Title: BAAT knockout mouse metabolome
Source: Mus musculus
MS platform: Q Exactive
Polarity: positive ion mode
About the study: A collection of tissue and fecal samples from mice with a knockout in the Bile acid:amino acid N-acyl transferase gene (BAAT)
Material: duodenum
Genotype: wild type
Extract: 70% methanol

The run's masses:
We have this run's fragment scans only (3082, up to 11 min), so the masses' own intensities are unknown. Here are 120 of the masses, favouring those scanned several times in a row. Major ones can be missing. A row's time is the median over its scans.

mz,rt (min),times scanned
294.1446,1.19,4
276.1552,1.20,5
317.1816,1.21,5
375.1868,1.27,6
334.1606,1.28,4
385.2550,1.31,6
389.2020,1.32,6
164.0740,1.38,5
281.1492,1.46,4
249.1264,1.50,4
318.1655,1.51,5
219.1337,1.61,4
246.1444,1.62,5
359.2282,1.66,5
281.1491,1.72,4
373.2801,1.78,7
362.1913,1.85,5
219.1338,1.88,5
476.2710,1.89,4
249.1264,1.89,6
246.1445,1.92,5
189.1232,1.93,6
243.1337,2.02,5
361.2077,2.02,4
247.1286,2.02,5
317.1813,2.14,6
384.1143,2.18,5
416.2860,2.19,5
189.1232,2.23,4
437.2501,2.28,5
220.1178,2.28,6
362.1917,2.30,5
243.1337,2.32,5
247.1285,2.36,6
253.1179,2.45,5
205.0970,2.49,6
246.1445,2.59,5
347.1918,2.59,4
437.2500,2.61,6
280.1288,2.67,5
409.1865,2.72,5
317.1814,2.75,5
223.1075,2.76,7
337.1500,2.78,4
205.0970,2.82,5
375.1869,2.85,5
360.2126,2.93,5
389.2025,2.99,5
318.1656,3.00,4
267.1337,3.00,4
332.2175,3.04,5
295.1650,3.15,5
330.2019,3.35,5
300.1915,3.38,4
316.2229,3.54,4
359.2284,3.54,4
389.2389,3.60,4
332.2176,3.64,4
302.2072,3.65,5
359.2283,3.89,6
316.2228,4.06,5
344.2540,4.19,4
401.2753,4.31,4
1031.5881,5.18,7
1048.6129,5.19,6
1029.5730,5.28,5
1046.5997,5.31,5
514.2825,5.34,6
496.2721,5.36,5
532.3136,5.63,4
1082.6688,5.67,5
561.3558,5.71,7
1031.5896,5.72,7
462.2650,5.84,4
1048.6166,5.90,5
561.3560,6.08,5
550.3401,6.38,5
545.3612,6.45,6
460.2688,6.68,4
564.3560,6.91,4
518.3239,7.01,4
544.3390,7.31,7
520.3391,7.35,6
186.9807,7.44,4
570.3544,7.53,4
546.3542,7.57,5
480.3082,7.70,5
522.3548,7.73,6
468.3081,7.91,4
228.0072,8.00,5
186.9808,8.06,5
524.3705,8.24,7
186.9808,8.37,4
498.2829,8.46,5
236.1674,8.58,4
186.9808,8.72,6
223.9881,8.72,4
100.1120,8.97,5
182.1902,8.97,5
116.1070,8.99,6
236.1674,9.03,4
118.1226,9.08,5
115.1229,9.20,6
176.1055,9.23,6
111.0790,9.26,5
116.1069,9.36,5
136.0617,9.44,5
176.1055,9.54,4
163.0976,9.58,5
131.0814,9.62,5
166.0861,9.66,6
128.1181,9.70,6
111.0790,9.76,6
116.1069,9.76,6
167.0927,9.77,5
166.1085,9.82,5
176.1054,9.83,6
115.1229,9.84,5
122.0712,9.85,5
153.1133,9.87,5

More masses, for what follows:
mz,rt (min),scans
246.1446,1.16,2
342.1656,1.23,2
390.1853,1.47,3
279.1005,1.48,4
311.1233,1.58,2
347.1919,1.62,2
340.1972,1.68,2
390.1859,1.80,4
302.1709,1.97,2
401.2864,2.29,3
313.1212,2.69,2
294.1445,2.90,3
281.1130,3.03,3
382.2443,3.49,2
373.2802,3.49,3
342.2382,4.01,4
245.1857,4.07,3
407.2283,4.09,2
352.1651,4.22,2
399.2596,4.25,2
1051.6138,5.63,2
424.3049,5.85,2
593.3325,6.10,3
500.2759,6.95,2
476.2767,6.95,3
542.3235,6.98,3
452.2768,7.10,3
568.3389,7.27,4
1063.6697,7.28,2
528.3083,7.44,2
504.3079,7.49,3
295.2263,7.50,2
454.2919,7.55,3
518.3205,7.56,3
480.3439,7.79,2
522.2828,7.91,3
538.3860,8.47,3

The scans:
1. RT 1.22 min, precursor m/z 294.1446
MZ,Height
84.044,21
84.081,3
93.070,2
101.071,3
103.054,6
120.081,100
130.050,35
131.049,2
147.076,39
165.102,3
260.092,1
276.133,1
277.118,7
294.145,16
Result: Tentative: Phe-Gln (C14H19N3O4, [M+H]+), NC(=O)CCC(NC(=O)C(N)Cc1ccccc1)C(=O)O, or a close isomer. Belongs to Carboxylic acids and derivatives.
Assigned peaks: 294.145 = C14H20N3O4+ precursor | 277.118 = C14H17N2O4+ (NH3 lost) | 165.102 = C9H13N2O+ | 147.076 = C5H11N2O3+ | 131.049 = C9H7O+ | 130.050 = C5H8NO3+ | 120.081 = C8H10N+ | 101.071 = C4H9N2O+ | 84.081 = C5H10N+ | 84.044 = C4H6NO+

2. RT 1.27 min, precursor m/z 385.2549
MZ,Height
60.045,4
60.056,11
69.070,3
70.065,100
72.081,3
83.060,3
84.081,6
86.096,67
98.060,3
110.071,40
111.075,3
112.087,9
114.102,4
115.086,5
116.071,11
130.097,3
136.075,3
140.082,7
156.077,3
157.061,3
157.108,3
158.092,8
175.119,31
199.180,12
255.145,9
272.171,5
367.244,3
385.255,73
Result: Level 3: C17H32N6O4 | [M+H]+ | CCC(C)C(N)C(=O)N1CCCC1C(=O)NC(CCCN=C(N)N)C(=O)O or isomer.
Assigned peaks: 385.255 = C17H33N6O4+ precursor | 367.244 = C17H31N6O3+ (H2O lost) | 272.171 = C11H22N5O3+ | 255.145 = C11H19N4O3+ | 175.119 = C6H15N4O2+ | 158.092 = C6H12N3O2+ | 157.108 = C6H13N4O+ | 140.082 = C6H10N3O+ | 130.097 = C5H12N3O+ | 116.071 = C5H10NO2+ | 115.086 = C5H11N2O+ | 114.102 = C5H12N3+ | 112.087 = C5H10N3+ | 110.071 = C5H8N3+ | 98.060 = C5H8NO+ | 86.096 = C5H12N+ | 84.081 = C5H10N+ | 72.081 = C4H10N+ | 70.065 = C4H8N+

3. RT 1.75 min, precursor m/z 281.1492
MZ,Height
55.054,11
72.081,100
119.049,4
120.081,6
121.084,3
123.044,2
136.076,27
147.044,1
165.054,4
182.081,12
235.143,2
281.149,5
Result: Level 2: Val-Tyr | C14H20N2O4 | [M+H]+ | c1cc(O)ccc1CC(NC(=O)C(N)C(C)C)C(=O)O. (Organic acids and derivatives / Carboxylic acids and derivatives).
Assigned peaks: 281.149 = C14H21N2O4+ precursor | 235.143 = C13H19N2O2+ (CH2O2 lost) | 182.081 = C9H12NO3+ from *NC(Cc1ccc(O)cc1)C(=O)O | 165.054 = C9H9O3+ from *C(Cc1ccc(O)cc1)C(=O)O | 147.044 = C9H7O2+ | 136.076 = C8H10NO+ tyrosine immonium | 123.044 = C7H7O2+ | 119.049 = C8H7O+ | 72.081 = C4H10N+ valine immonium | 55.054 = C4H7+

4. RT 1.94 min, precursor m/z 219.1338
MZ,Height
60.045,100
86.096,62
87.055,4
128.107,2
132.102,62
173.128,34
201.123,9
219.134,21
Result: Putatively Serylleucine (C9H18N2O4, [M+H]+): CC(C)CC(NC(=O)C(N)CO)C(=O)O A positional isomer or stereoisomer could give the same spectrum. Compound class: Carboxylic acids and derivatives.
Assigned peaks: 219.134 = C9H19N2O4+ precursor | 201.123 = C9H17N2O3+ (H2O lost) | 173.128 = C8H17N2O2+ (CH2O2 lost) | 132.102 = C6H14NO2+ (C3H5NO2 lost) | 128.107 = C7H14NO+ (C2H5NO3 lost) | 87.055 = C3H7N2O+ | 86.096 = C5H12N+ | 60.045 = C2H6NO+

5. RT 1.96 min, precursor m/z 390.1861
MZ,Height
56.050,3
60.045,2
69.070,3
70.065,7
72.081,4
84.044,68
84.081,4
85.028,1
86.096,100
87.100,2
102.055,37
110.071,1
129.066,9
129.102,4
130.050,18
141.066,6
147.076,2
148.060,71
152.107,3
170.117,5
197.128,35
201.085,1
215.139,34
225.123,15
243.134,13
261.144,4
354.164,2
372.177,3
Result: [M+H]+ of C16H27N3O8; a weak lead is Glu-Leu-Glu, CC(C)CC(NC(=O)C(N)CCC(=O)O)C(=O)NC(CCC(=O)O)C(=O)O or something close to it. Confidence 0.63. Likely class: Polypeptides.
Assigned peaks: 243.134 = C11H19N2O4+ | 225.123 = C11H17N2O3+ | 215.139 = C10H19N2O3+ | 197.128 = C10H17N2O2+ | 170.117 = C9H16NO2+ | 148.060 = C5H10NO4+ | 141.066 = C6H9N2O2+ | 130.050 = C5H8NO3+ | 129.102 = C6H13N2O+ | 129.066 = C5H9N2O2+ | 102.055 = C4H8NO2+ | 86.096 = C5H12N+ | 84.044 = C4H6NO+ | 70.065 = C4H8N+

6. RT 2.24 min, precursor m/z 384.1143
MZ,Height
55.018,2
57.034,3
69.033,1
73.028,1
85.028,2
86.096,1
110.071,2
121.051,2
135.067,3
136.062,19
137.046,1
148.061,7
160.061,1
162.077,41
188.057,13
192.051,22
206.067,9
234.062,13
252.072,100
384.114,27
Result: Neutral formula C14H17N5O8 ([M+H]+); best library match S-N6-succinyladenosine, SMILES O=C(O)CC(Nc1ncnc2c1ncn2C1OC(CO)C(O)C1O)C(=O)O. Class: Nucleosides, nucleotides, and analogues / Purine nucleosides.
Assigned peaks: 384.114 = C14H18N5O8+ precursor | 252.072 = C9H10N5O4+ from *n1cnc2c(NC(CC(=O)O)C(=O)O)ncnc21 | 234.062 = C9H8N5O3+ | 206.067 = C8H8N5O2+ | 192.051 = C7H6N5O2+ | 188.057 = C8H6N5O+ | 162.077 = C7H8N5+ | 148.061 = C6H6N5+ | 136.062 = C5H6N5+ protonated adenine | 135.067 = C6H7N4+ | 121.051 = C5H5N4+ | 85.028 = C4H5O2+ | 73.028 = C3H5O2+

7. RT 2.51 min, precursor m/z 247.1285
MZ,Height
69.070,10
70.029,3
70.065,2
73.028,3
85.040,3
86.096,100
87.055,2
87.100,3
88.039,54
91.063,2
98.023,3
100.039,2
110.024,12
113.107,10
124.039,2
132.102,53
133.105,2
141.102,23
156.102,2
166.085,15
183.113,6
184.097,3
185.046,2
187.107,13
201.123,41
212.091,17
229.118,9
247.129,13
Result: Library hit: aspartylleucine; C10H18N2O5; [M+H]+; CC(C)CC(NC(=O)C(N)CC(=O)O)C(=O)O. Regioisomers cannot be ruled out by MS2. (Organic acids and derivatives / Carboxylic acids and derivatives).
Assigned peaks: 247.129 = C10H19N2O5+ precursor | 229.118 = C10H17N2O4+ (H2O lost) | 212.091 = C10H14NO4+ (H2O + NH3 lost) | 201.123 = C9H17N2O3+ (CH2O2 lost) | 187.107 = C8H15N2O3+ (C2H4O2 lost) | 184.097 = C9H14NO3+ (CH5NO2 lost) | 183.113 = C9H15N2O2+ (CH2O2 + H2O lost) | 166.085 = C9H12NO2+ | 156.102 = C8H14NO2+ (C2H5NO3 lost) | 141.102 = C7H13N2O+ | 132.102 = C6H14NO2+ | 124.039 = C6H6NO2+ | 113.107 = C6H13N2+ | 110.024 = C5H4NO2+ | 98.023 = C4H4NO2+ | 88.039 = C3H6NO2+ | 87.055 = C3H7N2O+ | 86.096 = C5H12N+ | 85.040 = C3H5N2O+ | 70.065 = C4H8N+ | 70.029 = C3H4NO+ | 69.070 = C5H9+

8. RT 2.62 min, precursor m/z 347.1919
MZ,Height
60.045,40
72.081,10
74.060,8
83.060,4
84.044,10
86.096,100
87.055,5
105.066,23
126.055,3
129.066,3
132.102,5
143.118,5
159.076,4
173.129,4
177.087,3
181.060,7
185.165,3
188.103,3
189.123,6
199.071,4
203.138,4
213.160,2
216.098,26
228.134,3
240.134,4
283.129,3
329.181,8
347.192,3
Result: [M+H]+ of C14H26N4O6; a weak lead is Ser-Gln-Ile, CCC(C)C(NC(=O)C(CCC(N)=O)NC(=O)C(N)CO)C(=O)O or something close to it. Confidence 0.52. Likely class: Carboxylic acids and derivatives.
Ranked candidates for C14H26N4O6 [M+H]+: 13% Ser-Gln-Ile, CCC(C)C(NC(=O)C(CCC(N)=O)NC(=O)C(N)CO)C(=O)O | 10% Ser-Gln-Leu, CC(C)CC(NC(=O)C(CCC(N)=O)NC(=O)C(N)CO)C(=O)O | 77% other
Assigned peaks: 347.192 = C14H27N4O6+ precursor | 329.181 = C14H25N4O5+ (H2O lost) | 216.098 = C8H14N3O4+ | 189.123 = C8H17N2O3+ | 181.060 = C8H9N2O3+ | 143.118 = C7H15N2O+ | 132.102 = C6H14NO2+ | 105.066 = C3H9N2O2+ | 87.055 = C3H7N2O+ | 86.096 = C5H12N+ | 84.044 = C4H6NO+ | 74.060 = C3H8NO+ | 72.081 = C4H10N+ | 60.045 = C2H6NO+

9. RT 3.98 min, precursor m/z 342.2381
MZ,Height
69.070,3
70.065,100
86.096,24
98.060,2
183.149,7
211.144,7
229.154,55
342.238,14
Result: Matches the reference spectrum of diprotin A. Formula C17H31N3O4, ion [M+H]+, structure CCC(C)C(N)C(=O)N1CCCC1C(=O)NC(C(=O)O)C(C)CC. No standard was run, so an isomer is possible. Compound class: Organic acids and derivatives > Carboxylic acids and derivatives.
Assigned peaks: 342.238 = C17H32N3O4+ precursor | 229.154 = C11H21N2O3+ | 211.144 = C11H19N2O2+ | 183.149 = C10H19N2O+ | 98.060 = C5H8NO+ | 86.096 = C5H12N+ | 70.065 = C4H8N+ | 69.070 = C5H9+

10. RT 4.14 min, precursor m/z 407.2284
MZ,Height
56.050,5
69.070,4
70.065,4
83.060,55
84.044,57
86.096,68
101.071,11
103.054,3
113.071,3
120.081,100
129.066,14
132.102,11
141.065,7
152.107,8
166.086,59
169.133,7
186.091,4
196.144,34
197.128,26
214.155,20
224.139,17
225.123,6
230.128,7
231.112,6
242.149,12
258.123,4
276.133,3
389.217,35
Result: [M+H]+ of C20H30N4O5; a weak lead is Gln-Leu-Phe, CC(C)CC(NC(=O)C(N)CCC(N)=O)C(=O)NC(Cc1ccccc1)C(=O)O or something close to it. Confidence 0.53. Likely class: Polypeptides.
Ranked candidates for C20H30N4O5 [M+H]+: 22% Gln-Leu-Phe, CC(C)CC(NC(=O)C(N)CCC(N)=O)C(=O)NC(Cc1ccccc1)C(=O)O | 7% Gln-Ile-Phe, CCC(C)C(NC(=O)C(N)CCC(N)=O)C(=O)NC(Cc1ccccc1)C(=O)O | 71% other
Assigned peaks: 389.217 = C20H29N4O4+ (H2O lost) | 242.149 = C11H20N3O3+ | 231.112 = C13H15N2O2+ | 230.128 = C13H16N3O+ | 225.123 = C11H17N2O3+ | 224.139 = C11H18N3O2+ | 214.155 = C10H20N3O2+ | 197.128 = C10H17N2O2+ | 196.144 = C10H18N3O+ | 169.133 = C9H17N2O+ | 166.086 = C9H12NO2+ | 152.107 = C9H14NO+ | 141.065 = C6H9N2O2+ | 132.102 = C6H14NO2+ | 129.066 = C5H9N2O2+ | 120.081 = C8H10N+ | 101.071 = C4H9N2O+ | 86.096 = C5H12N+ | 84.044 = C4H6NO+ | 83.060 = C4H7N2+ | 56.050 = C3H6N+

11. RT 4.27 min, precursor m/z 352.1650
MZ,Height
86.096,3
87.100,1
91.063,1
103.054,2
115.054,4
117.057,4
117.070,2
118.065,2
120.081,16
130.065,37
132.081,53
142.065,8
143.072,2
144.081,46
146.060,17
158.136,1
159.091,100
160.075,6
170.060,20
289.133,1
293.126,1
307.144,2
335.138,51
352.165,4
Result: C20H21N3O3, seen as [M+H]+. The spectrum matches Trp-Phe, NC(Cc1c[nH]c2ccccc12)C(=O)NC(Cc1ccccc1)C(=O)O (MSI level 2). (Organic acids and derivatives / Carboxylic acids and derivatives).
Assigned peaks: 352.165 = C20H22N3O3+ precursor | 335.138 = C20H19N2O3+ (NH3 lost) | 307.144 = C19H19N2O2+ (CH3NO lost) | 289.133 = C19H17N2O+ (CH5NO2 lost) | 170.060 = C11H8NO+ | 160.075 = C10H10NO+ | 159.091 = C10H11N2+ tryptophan immonium | 146.060 = C9H8NO+ | 144.081 = C10H10N+ | 142.065 = C10H8N+ | 132.081 = C9H10N+ from *Cc1c[nH]c2ccccc12 | 130.065 = C9H8N+ indolylmethyl (quinolinium) | 120.081 = C8H10N+ phenylalanine immonium | 117.070 = C9H9+

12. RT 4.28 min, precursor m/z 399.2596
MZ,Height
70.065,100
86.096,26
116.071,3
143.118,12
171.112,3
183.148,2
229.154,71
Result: [M+H]+ of C19H34N4O5; a weak lead is CCC(C)C(NC(=O)C1CCCN1C(=O)C(NC(=O)C(C)N)C(C)C)C(=O)O or something close to it. Confidence 0.52.
Ranked candidates for C19H34N4O5 [M+H]+: 36% CCC(C)C(NC(=O)C1CCCN1C(=O)C(NC(=O)C(C)N)C(C)C)C(=O)O | 3% CC(C)CC(NC(=O)C1CCCN1C(=O)C(NC(=O)C(C)N)C(C)C)C(=O)O (in silico) | 61% other
Assigned peaks: 229.154 = C11H21N2O3+ | 143.118 = C7H15N2O+ | 86.096 = C5H12N+ | 70.065 = C4H8N+

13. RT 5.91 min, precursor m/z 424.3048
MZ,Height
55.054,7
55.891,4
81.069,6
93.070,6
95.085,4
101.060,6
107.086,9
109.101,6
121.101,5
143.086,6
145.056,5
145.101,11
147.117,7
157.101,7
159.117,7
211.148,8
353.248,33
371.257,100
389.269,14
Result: C24H38O5, [M+NH4]+: 3-Dehydrocholic acid or an isomer (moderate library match). CC(CCC(=O)O)C1CCC2C3C(O)CC4CC(=O)CCC4(C)C3CC(O)C12C. Belongs to Lipids and lipid-like molecules > Steroids and steroid derivatives.
Assigned peaks: 371.257 = C24H35O3+ (2 H2O + NH3 lost) | 353.248 = C24H33O2+ | 211.148 = C16H19+ | 159.117 = C12H15+ | 157.101 = C12H13+ | 147.117 = C11H15+ | 145.101 = C11H13+ | 143.086 = C11H11+ | 121.101 = C9H13+ | 107.086 = C8H11+ | 95.085 = C7H11+ | 93.070 = C7H9+ | 81.069 = C6H9+ | 55.054 = C4H7+

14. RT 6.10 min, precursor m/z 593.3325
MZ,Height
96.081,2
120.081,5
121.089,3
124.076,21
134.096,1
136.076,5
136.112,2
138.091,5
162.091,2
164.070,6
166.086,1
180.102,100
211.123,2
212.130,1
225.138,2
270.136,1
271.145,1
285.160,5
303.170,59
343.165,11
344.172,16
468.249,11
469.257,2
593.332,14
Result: Likely Urobilinogen, CCC1=C(C)C(Cc2[nH]c(Cc3[nH]c(CC4NC(=O)C(C)=C4CC)c(C)c3CCC(=O)O)c(CCC(=O)O)c2C)NC1=O (C33H44N4O6, [M+H]+). Confidence 0.71. Likely class: Tetrapyrroles and derivatives.
Ranked candidates for C33H44N4O6 [M+H]+: 71% Urobilinogen, CCC1=C(C)C(Cc2[nH]c(Cc3[nH]c(CC4NC(=O)C(C)=C4CC)c(C)c3CCC(=O)O)c(CCC(=O)O)c2C)NC1=O | 6% CCC1=C(C)C(Cc2[nH]c(Cc3[nH]c(CC4NC(=O)C(CC)=C4C)c(C)c3CCC(=O)O)c(CCC(=O)O)c2C)NC1=O | 23% other
Assigned peaks: 593.332 = C33H45N4O6+ precursor | 468.249 = C26H34N3O5+ | 344.172 = C19H24N2O4+• | 343.165 = C19H23N2O4+ | 303.170 = C17H23N2O3+ | 285.160 = C17H21N2O2+ | 180.102 = C10H14NO2+ | 164.070 = C9H10NO2+ | 138.091 = C8H12NO+ | 136.076 = C8H10NO+ | 124.076 = C7H10NO+ | 120.081 = C8H10N+

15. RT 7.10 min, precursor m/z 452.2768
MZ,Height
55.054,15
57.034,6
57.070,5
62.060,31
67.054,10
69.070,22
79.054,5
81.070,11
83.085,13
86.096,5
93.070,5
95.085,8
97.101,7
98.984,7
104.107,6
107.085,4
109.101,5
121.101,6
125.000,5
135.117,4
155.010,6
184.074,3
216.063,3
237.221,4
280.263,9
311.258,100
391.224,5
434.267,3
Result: Level 3: LPE 16:1 | C21H42NO7P | [M+H]+. The chain is known only by its carbons and double bonds.
Assigned peaks: 391.224 = C19H36O6P+ (C2H7NO lost) | 311.258 = C19H35O3+ | 280.263 = C18H34NO+ | 155.010 = C3H8O5P+ | 121.101 = C9H13+ | 109.101 = C8H13+ | 98.984 = H4O4P+ | 97.101 = C7H13+ | 95.085 = C7H11+ | 93.070 = C7H9+ | 83.085 = C6H11+ | 81.070 = C6H9+ | 79.054 = C6H7+ | 69.070 = C5H9+ | 67.054 = C5H7+ | 62.060 = C2H8NO+ | 57.070 = C4H9+ | 57.034 = C3H5O+ | 55.054 = C4H7+

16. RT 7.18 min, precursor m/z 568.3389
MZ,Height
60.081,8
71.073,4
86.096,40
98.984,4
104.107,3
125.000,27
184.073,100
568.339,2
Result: LPC 22:6, C30H50NO7P, [M+H]+; lysophosphatidylcholine by its class-specific fragments. Double-bond position and branching are not determined.
Assigned peaks: 568.339 = C30H51NO7P+ precursor | 184.073 = C5H15NO4P+ | 125.000 = C2H6O4P+ | 86.096 = C5H12N+ | 60.081 = C3H10N+

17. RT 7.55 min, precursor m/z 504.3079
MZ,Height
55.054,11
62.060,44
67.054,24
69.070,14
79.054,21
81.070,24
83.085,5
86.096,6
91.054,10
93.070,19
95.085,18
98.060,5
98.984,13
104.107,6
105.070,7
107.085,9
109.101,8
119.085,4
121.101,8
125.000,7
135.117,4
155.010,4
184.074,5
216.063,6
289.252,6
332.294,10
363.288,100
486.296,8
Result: Fragments are those of a lysophosphatidylethanolamine. Mass fits LPE 20:3, C25H46NO7P, as [M+H]+. The chain is known only by its carbons and double bonds.
Assigned peaks: 486.296 = C25H45NO6P+ (H2O lost) | 363.288 = C23H39O3+ | 332.294 = C22H38NO+ | 289.252 = C20H33O+ | 216.063 = C5H15NO6P+ | 135.117 = C10H15+ | 121.101 = C9H13+ | 119.085 = C9H11+ | 109.101 = C8H13+ | 107.085 = C8H11+ | 105.070 = C8H9+ | 98.984 = H4O4P+ | 98.060 = C5H8NO+ | 95.085 = C7H11+ | 93.070 = C7H9+ | 91.054 = C7H7+ | 83.085 = C6H11+ | 81.070 = C6H9+ | 79.054 = C6H7+ | 69.070 = C5H9+ | 67.054 = C5H7+ | 62.060 = C2H8NO+ | 55.054 = C4H7+

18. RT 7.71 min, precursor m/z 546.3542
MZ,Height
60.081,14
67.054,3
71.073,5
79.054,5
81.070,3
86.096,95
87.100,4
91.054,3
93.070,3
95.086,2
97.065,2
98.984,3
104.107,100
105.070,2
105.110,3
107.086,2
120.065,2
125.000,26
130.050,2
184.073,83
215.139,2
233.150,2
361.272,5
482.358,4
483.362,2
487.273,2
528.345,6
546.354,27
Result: Lipid: LPC 20:3 (C28H52NO7P, [M+H]+). The chain is known only by its carbons and double bonds.
Assigned peaks: 546.354 = C28H53NO7P+ precursor | 528.345 = C28H51NO6P+ (H2O lost) | 361.272 = C23H37O3+ | 184.073 = C5H15NO4P+ | 125.000 = C2H6O4P+ | 104.107 = C5H14NO+ | 86.096 = C5H12N+ | 79.054 = C6H7+ | 60.081 = C3H10N+

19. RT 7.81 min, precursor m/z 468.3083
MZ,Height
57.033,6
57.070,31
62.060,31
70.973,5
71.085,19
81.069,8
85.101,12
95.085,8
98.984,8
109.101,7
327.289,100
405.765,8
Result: Lipid: LPE 17:0 (C22H46NO7P, [M+H]+). The spectrum gives chain length, not branching or attachment site.
Assigned peaks: 327.289 = C20H39O3+ | 109.101 = C8H13+ | 98.984 = H4O4P+ | 95.085 = C7H11+ | 85.101 = C6H13+ | 81.069 = C6H9+ | 71.085 = C5H11+ | 62.060 = C2H8NO+ | 57.070 = C4H9+ | 57.033 = C3H5O+

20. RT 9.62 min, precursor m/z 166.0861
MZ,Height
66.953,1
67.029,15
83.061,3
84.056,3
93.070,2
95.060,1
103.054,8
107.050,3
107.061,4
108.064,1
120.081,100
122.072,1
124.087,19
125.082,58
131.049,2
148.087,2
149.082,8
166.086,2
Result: Likely Phenylalanine, NC(Cc1ccccc1)C(=O)O (C9H11NO2, [M+H]+). Confidence 0.89. Likely class: Carboxylic acids and derivatives.
Ranked candidates for C9H11NO2 [M+H]+: 89% Phenylalanine, NC(Cc1ccccc1)C(=O)O | 11% other
Assigned peaks: 166.086 = C9H12NO2+ precursor | 120.081 = C8H10N+ phenylalanine immonium | 103.054 = C8H7+ (CH5NO2 lost)

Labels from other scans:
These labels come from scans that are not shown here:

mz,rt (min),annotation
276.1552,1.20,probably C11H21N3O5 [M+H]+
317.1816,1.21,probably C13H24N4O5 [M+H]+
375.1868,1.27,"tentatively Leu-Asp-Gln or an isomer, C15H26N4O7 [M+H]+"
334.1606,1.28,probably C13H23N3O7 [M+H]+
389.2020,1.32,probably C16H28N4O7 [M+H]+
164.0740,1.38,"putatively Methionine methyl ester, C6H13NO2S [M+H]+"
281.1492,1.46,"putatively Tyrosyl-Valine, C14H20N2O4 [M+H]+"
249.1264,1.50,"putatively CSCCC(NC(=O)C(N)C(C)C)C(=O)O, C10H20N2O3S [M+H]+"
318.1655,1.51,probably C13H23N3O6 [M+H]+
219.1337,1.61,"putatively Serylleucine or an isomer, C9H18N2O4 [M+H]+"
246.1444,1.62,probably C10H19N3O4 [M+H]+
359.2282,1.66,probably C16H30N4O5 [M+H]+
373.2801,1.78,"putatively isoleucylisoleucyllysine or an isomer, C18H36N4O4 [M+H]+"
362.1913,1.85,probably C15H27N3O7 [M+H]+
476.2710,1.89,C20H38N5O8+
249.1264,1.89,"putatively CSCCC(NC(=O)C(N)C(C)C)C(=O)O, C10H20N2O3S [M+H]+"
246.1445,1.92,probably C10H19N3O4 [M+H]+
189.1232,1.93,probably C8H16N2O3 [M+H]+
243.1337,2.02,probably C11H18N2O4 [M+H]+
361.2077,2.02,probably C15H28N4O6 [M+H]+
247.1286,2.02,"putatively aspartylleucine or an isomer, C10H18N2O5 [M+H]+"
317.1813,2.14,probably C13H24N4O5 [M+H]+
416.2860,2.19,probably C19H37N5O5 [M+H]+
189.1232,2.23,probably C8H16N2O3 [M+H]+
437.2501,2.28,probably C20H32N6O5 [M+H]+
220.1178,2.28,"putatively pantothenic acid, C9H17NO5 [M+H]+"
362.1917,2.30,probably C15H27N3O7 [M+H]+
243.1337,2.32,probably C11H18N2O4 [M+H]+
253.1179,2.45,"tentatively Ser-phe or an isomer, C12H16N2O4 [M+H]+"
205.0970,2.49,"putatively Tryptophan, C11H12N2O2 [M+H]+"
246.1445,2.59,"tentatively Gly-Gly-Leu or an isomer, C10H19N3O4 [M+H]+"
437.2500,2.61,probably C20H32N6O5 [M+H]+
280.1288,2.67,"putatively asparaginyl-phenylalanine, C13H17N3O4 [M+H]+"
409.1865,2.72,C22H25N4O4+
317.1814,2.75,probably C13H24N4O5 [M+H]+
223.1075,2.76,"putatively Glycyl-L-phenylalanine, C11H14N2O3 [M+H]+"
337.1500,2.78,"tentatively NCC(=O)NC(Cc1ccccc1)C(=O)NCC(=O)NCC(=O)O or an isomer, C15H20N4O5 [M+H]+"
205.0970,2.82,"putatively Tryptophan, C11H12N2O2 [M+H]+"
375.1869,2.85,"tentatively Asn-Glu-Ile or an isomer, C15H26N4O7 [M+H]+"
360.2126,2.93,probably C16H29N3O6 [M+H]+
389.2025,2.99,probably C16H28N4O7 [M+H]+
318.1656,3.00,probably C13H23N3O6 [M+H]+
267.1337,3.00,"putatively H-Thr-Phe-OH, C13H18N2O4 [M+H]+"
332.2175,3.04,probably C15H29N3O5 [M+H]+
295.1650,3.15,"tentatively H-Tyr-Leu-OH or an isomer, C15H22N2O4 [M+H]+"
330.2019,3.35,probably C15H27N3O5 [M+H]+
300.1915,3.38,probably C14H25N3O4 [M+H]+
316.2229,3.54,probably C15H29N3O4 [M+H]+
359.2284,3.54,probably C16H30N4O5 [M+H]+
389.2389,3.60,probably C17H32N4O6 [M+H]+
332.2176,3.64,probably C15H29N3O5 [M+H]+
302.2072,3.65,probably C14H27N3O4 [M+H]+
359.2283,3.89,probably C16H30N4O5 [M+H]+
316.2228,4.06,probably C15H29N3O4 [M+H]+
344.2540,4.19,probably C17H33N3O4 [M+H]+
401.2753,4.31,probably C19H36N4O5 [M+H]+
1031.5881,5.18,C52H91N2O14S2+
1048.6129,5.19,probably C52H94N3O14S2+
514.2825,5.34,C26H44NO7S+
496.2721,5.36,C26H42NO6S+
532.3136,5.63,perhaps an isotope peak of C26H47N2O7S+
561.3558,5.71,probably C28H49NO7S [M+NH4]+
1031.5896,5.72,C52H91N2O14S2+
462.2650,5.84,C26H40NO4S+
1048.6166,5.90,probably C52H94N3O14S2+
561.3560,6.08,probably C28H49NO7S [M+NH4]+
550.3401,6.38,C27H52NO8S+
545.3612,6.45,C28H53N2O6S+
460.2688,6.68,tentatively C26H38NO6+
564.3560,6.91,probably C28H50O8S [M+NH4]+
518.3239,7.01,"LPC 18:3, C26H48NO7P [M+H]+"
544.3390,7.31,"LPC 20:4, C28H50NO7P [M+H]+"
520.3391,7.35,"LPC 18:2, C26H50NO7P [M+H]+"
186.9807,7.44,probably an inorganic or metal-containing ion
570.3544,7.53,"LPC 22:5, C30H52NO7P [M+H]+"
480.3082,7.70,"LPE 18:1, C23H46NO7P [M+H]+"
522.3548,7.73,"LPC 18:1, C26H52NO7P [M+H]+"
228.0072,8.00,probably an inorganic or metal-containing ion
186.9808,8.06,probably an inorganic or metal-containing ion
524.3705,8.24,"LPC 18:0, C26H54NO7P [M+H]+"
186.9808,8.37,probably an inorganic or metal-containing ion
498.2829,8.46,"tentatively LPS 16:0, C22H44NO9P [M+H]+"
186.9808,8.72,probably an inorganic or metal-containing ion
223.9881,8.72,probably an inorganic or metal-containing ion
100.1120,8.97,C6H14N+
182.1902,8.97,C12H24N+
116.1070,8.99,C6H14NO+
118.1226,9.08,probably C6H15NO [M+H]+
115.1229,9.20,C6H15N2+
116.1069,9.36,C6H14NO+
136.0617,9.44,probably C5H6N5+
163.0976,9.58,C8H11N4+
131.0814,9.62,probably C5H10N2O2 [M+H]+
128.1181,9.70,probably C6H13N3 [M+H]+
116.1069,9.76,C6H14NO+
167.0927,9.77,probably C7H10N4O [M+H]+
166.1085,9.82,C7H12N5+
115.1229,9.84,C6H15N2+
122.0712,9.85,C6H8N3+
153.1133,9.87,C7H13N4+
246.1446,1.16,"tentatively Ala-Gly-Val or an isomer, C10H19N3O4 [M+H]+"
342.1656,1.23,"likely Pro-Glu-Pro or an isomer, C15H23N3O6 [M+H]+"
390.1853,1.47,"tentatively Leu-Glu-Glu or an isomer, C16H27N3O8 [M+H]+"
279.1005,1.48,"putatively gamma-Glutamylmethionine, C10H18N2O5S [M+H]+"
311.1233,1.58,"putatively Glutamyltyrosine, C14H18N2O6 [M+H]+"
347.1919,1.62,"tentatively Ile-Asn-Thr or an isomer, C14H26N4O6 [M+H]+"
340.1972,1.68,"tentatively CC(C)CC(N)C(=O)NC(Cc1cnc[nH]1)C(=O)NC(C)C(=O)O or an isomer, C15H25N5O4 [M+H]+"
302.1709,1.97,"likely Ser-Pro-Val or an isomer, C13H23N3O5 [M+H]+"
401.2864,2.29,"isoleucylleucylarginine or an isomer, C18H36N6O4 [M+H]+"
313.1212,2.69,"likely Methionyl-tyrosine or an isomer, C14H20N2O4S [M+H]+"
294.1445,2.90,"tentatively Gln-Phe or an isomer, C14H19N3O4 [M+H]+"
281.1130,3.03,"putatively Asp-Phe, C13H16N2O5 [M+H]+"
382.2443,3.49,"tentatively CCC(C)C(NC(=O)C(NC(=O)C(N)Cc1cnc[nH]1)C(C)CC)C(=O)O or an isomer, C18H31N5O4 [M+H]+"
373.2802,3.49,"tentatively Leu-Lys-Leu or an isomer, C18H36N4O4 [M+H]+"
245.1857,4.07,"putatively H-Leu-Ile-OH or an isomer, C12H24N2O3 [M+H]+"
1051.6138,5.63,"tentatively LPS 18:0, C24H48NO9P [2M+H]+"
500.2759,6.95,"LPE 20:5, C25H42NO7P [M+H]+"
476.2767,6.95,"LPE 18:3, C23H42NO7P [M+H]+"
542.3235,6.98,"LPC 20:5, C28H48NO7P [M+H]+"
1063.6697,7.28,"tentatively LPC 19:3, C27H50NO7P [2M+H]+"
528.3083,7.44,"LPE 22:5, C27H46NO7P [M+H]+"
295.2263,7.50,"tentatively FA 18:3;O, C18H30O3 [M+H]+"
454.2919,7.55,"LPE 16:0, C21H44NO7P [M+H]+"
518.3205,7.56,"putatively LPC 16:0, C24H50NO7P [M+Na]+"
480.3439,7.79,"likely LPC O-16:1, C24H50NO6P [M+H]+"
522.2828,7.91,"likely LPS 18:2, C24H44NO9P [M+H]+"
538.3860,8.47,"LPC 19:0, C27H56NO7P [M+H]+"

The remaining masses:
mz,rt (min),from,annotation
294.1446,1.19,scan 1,"tentatively Phe-Gln or an isomer, C14H19N3O4 [M+H]+"
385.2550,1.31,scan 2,"tentatively CCC(C)C(N)C(=O)N1CCCC1C(=O)NC(CCCN=C(N)N)C(=O)O or an isomer, C17H32N6O4 [M+H]+"
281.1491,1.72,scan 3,"putatively Val-Tyr, C14H20N2O4 [M+H]+"
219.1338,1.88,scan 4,"putatively Serylleucine or an isomer, C9H18N2O4 [M+H]+"
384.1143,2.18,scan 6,"putatively S-N6-succinyladenosine, C14H17N5O8 [M+H]+"
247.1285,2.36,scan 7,"putatively aspartylleucine or an isomer, C10H18N2O5 [M+H]+"
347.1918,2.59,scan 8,"tentatively Ser-Gln-Ile or an isomer, C14H26N4O6 [M+H]+"
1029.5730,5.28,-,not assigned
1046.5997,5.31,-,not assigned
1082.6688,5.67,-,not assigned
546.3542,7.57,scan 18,"LPC 20:3, C28H52NO7P [M+H]+"
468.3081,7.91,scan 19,"LPE 17:0, C22H46NO7P [M+H]+"
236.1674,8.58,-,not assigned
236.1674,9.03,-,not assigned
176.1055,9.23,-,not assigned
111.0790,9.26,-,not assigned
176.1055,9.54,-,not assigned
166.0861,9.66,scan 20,"likely Phenylalanine, C9H11NO2 [M+H]+"
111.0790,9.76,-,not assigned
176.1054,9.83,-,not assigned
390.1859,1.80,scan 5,"tentatively Glu-Leu-Glu or an isomer, C16H27N3O8 [M+H]+"
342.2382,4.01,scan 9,"putatively diprotin A or an isomer, C17H31N3O4 [M+H]+"
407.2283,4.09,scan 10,"tentatively Gln-Leu-Phe or an isomer, C20H30N4O5 [M+H]+"
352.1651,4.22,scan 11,"putatively Trp-Phe, C20H21N3O3 [M+H]+"
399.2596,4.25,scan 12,"tentatively CCC(C)C(NC(=O)C1CCCN1C(=O)C(NC(=O)C(C)N)C(C)C)C(=O)O or an isomer, C19H34N4O5 [M+H]+"
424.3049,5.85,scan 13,"tentatively 3-Dehydrocholic acid or an isomer, C24H38O5 [M+NH4]+"
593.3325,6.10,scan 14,"likely Urobilinogen, C33H44N4O6 [M+H]+"
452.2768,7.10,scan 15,"LPE 16:1, C21H42NO7P [M+H]+"
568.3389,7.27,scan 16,"LPC 22:6, C30H50NO7P [M+H]+"
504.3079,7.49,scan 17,"LPE 20:3, C25H46NO7P [M+H]+"

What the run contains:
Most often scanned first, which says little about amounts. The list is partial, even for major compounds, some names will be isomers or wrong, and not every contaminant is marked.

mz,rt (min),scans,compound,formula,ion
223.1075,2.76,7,putatively Glycyl-L-phenylalanine,C11H14N2O3,[M+H]+
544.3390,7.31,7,LPC 20:4,C28H50NO7P,[M+H]+
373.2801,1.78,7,putatively isoleucylisoleucyllysine or an isomer,C18H36N4O4,[M+H]+
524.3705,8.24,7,LPC 18:0,C26H54NO7P,[M+H]+
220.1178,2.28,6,putatively pantothenic acid,C9H17NO5,[M+H]+
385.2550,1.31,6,tentatively CCC(C)C(N)C(=O)N1CCCC1C(=O)NC(CCCN=C(N)N)C(=O)O or an isomer,C17H32N6O4,[M+H]+
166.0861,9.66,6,likely Phenylalanine,C9H11NO2,[M+H]+
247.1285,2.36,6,putatively aspartylleucine or an isomer,C10H18N2O5,[M+H]+
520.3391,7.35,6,LPC 18:2,C26H50NO7P,[M+H]+
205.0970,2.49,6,putatively Tryptophan,C11H12N2O2,[M+H]+
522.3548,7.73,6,LPC 18:1,C26H52NO7P,[M+H]+
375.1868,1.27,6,tentatively Leu-Asp-Gln or an isomer,C15H26N4O7,[M+H]+
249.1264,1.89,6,putatively CSCCC(NC(=O)C(N)C(C)C)C(=O)O,C10H20N2O3S,[M+H]+
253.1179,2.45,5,tentatively Ser-phe or an isomer,C12H16N2O4,[M+H]+
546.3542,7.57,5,LPC 20:3,C28H52NO7P,[M+H]+
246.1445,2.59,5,tentatively Gly-Gly-Leu or an isomer,C10H19N3O4,[M+H]+
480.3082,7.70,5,LPE 18:1,C23H46NO7P,[M+H]+
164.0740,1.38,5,putatively Methionine methyl ester,C6H13NO2S,[M+H]+
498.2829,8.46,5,tentatively LPS 16:0,C22H44NO9P,[M+H]+
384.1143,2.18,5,putatively S-N6-succinyladenosine,C14H17N5O8,[M+H]+
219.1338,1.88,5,putatively Serylleucine or an isomer,C9H18N2O4,[M+H]+
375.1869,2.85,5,tentatively Asn-Glu-Ile or an isomer,C15H26N4O7,[M+H]+
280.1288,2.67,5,putatively asparaginyl-phenylalanine,C13H17N3O4,[M+H]+
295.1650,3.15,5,tentatively H-Tyr-Leu-OH or an isomer,C15H22N2O4,[M+H]+
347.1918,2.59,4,tentatively Ser-Gln-Ile or an isomer,C14H26N4O6,[M+H]+
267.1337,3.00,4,putatively H-Thr-Phe-OH,C13H18N2O4,[M+H]+
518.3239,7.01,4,LPC 18:3,C26H48NO7P,[M+H]+
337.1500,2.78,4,tentatively NCC(=O)NC(Cc1ccccc1)C(=O)NCC(=O)NCC(=O)O or an isomer,C15H20N4O5,[M+H]+
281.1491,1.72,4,putatively Val-Tyr,C14H20N2O4,[M+H]+
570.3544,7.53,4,LPC 22:5,C30H52NO7P,[M+H]+
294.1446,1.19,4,tentatively Phe-Gln or an isomer,C14H19N3O4,[M+H]+
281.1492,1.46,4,putatively Tyrosyl-Valine,C14H20N2O4,[M+H]+
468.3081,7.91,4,LPE 17:0,C22H46NO7P,[M+H]+
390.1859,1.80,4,tentatively Glu-Leu-Glu or an isomer,C16H27N3O8,[M+H]+
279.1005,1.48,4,putatively gamma-Glutamylmethionine,C10H18N2O5S,[M+H]+
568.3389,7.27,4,LPC 22:6,C30H50NO7P,[M+H]+
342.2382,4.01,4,putatively diprotin A or an isomer,C17H31N3O4,[M+H]+
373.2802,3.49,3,tentatively Leu-Lys-Leu or an isomer,C18H36N4O4,[M+H]+
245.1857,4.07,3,putatively H-Leu-Ile-OH or an isomer,C12H24N2O3,[M+H]+
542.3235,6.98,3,LPC 20:5,C28H48NO7P,[M+H]+
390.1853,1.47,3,tentatively Leu-Glu-Glu or an isomer,C16H27N3O8,[M+H]+
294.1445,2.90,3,tentatively Gln-Phe or an isomer,C14H19N3O4,[M+H]+
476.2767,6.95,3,LPE 18:3,C23H42NO7P,[M+H]+
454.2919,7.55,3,LPE 16:0,C21H44NO7P,[M+H]+
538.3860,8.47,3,LPC 19:0,C27H56NO7P,[M+H]+
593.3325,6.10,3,likely Urobilinogen,C33H44N4O6,[M+H]+
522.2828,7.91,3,likely LPS 18:2,C24H44NO9P,[M+H]+
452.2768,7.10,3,LPE 16:1,C21H42NO7P,[M+H]+
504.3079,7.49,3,LPE 20:3,C25H46NO7P,[M+H]+
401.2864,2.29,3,isoleucylleucylarginine or an isomer,C18H36N6O4,[M+H]+
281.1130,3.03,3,putatively Asp-Phe,C13H16N2O5,[M+H]+
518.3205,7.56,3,putatively LPC 16:0,C24H50NO7P,[M+Na]+
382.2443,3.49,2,tentatively CCC(C)C(NC(=O)C(NC(=O)C(N)Cc1cnc[nH]1)C(C)CC)C(=O)O or an isomer,C18H31N5O4,[M+H]+
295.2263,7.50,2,tentatively FA 18:3;O,C18H30O3,[M+H]+
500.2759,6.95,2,LPE 20:5,C25H42NO7P,[M+H]+
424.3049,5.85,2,tentatively 3-Dehydrocholic acid or an isomer,C24H38O5,[M+NH4]+
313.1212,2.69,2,likely Methionyl-tyrosine or an isomer,C14H20N2O4S,[M+H]+
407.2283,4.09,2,tentatively Gln-Leu-Phe or an isomer,C20H30N4O5,[M+H]+
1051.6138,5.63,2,tentatively LPS 18:0,C24H48NO9P,[2M+H]+
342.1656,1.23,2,likely Pro-Glu-Pro or an isomer,C15H23N3O6,[M+H]+
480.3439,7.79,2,likely LPC O-16:1,C24H50NO6P,[M+H]+
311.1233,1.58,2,putatively Glutamyltyrosine,C14H18N2O6,[M+H]+
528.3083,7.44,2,LPE 22:5,C27H46NO7P,[M+H]+
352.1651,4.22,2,putatively Trp-Phe,C20H21N3O3,[M+H]+
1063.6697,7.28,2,tentatively LPC 19:3,C27H50NO7P,[2M+H]+
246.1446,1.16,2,tentatively Ala-Gly-Val or an isomer,C10H19N3O4,[M+H]+
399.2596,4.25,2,tentatively CCC(C)C(NC(=O)C1CCCN1C(=O)C(NC(=O)C(C)N)C(C)C)C(=O)O or an isomer,C19H34N4O5,[M+H]+
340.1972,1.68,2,tentatively CC(C)CC(N)C(=O)NC(Cc1cnc[nH]1)C(=O)NC(C)C(=O)O or an isomer,C15H25N5O4,[M+H]+
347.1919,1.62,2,tentatively Ile-Asn-Thr or an isomer,C14H26N4O6,[M+H]+
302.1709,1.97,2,likely Ser-Pro-Val or an isomer,C13H23N3O5,[M+H]+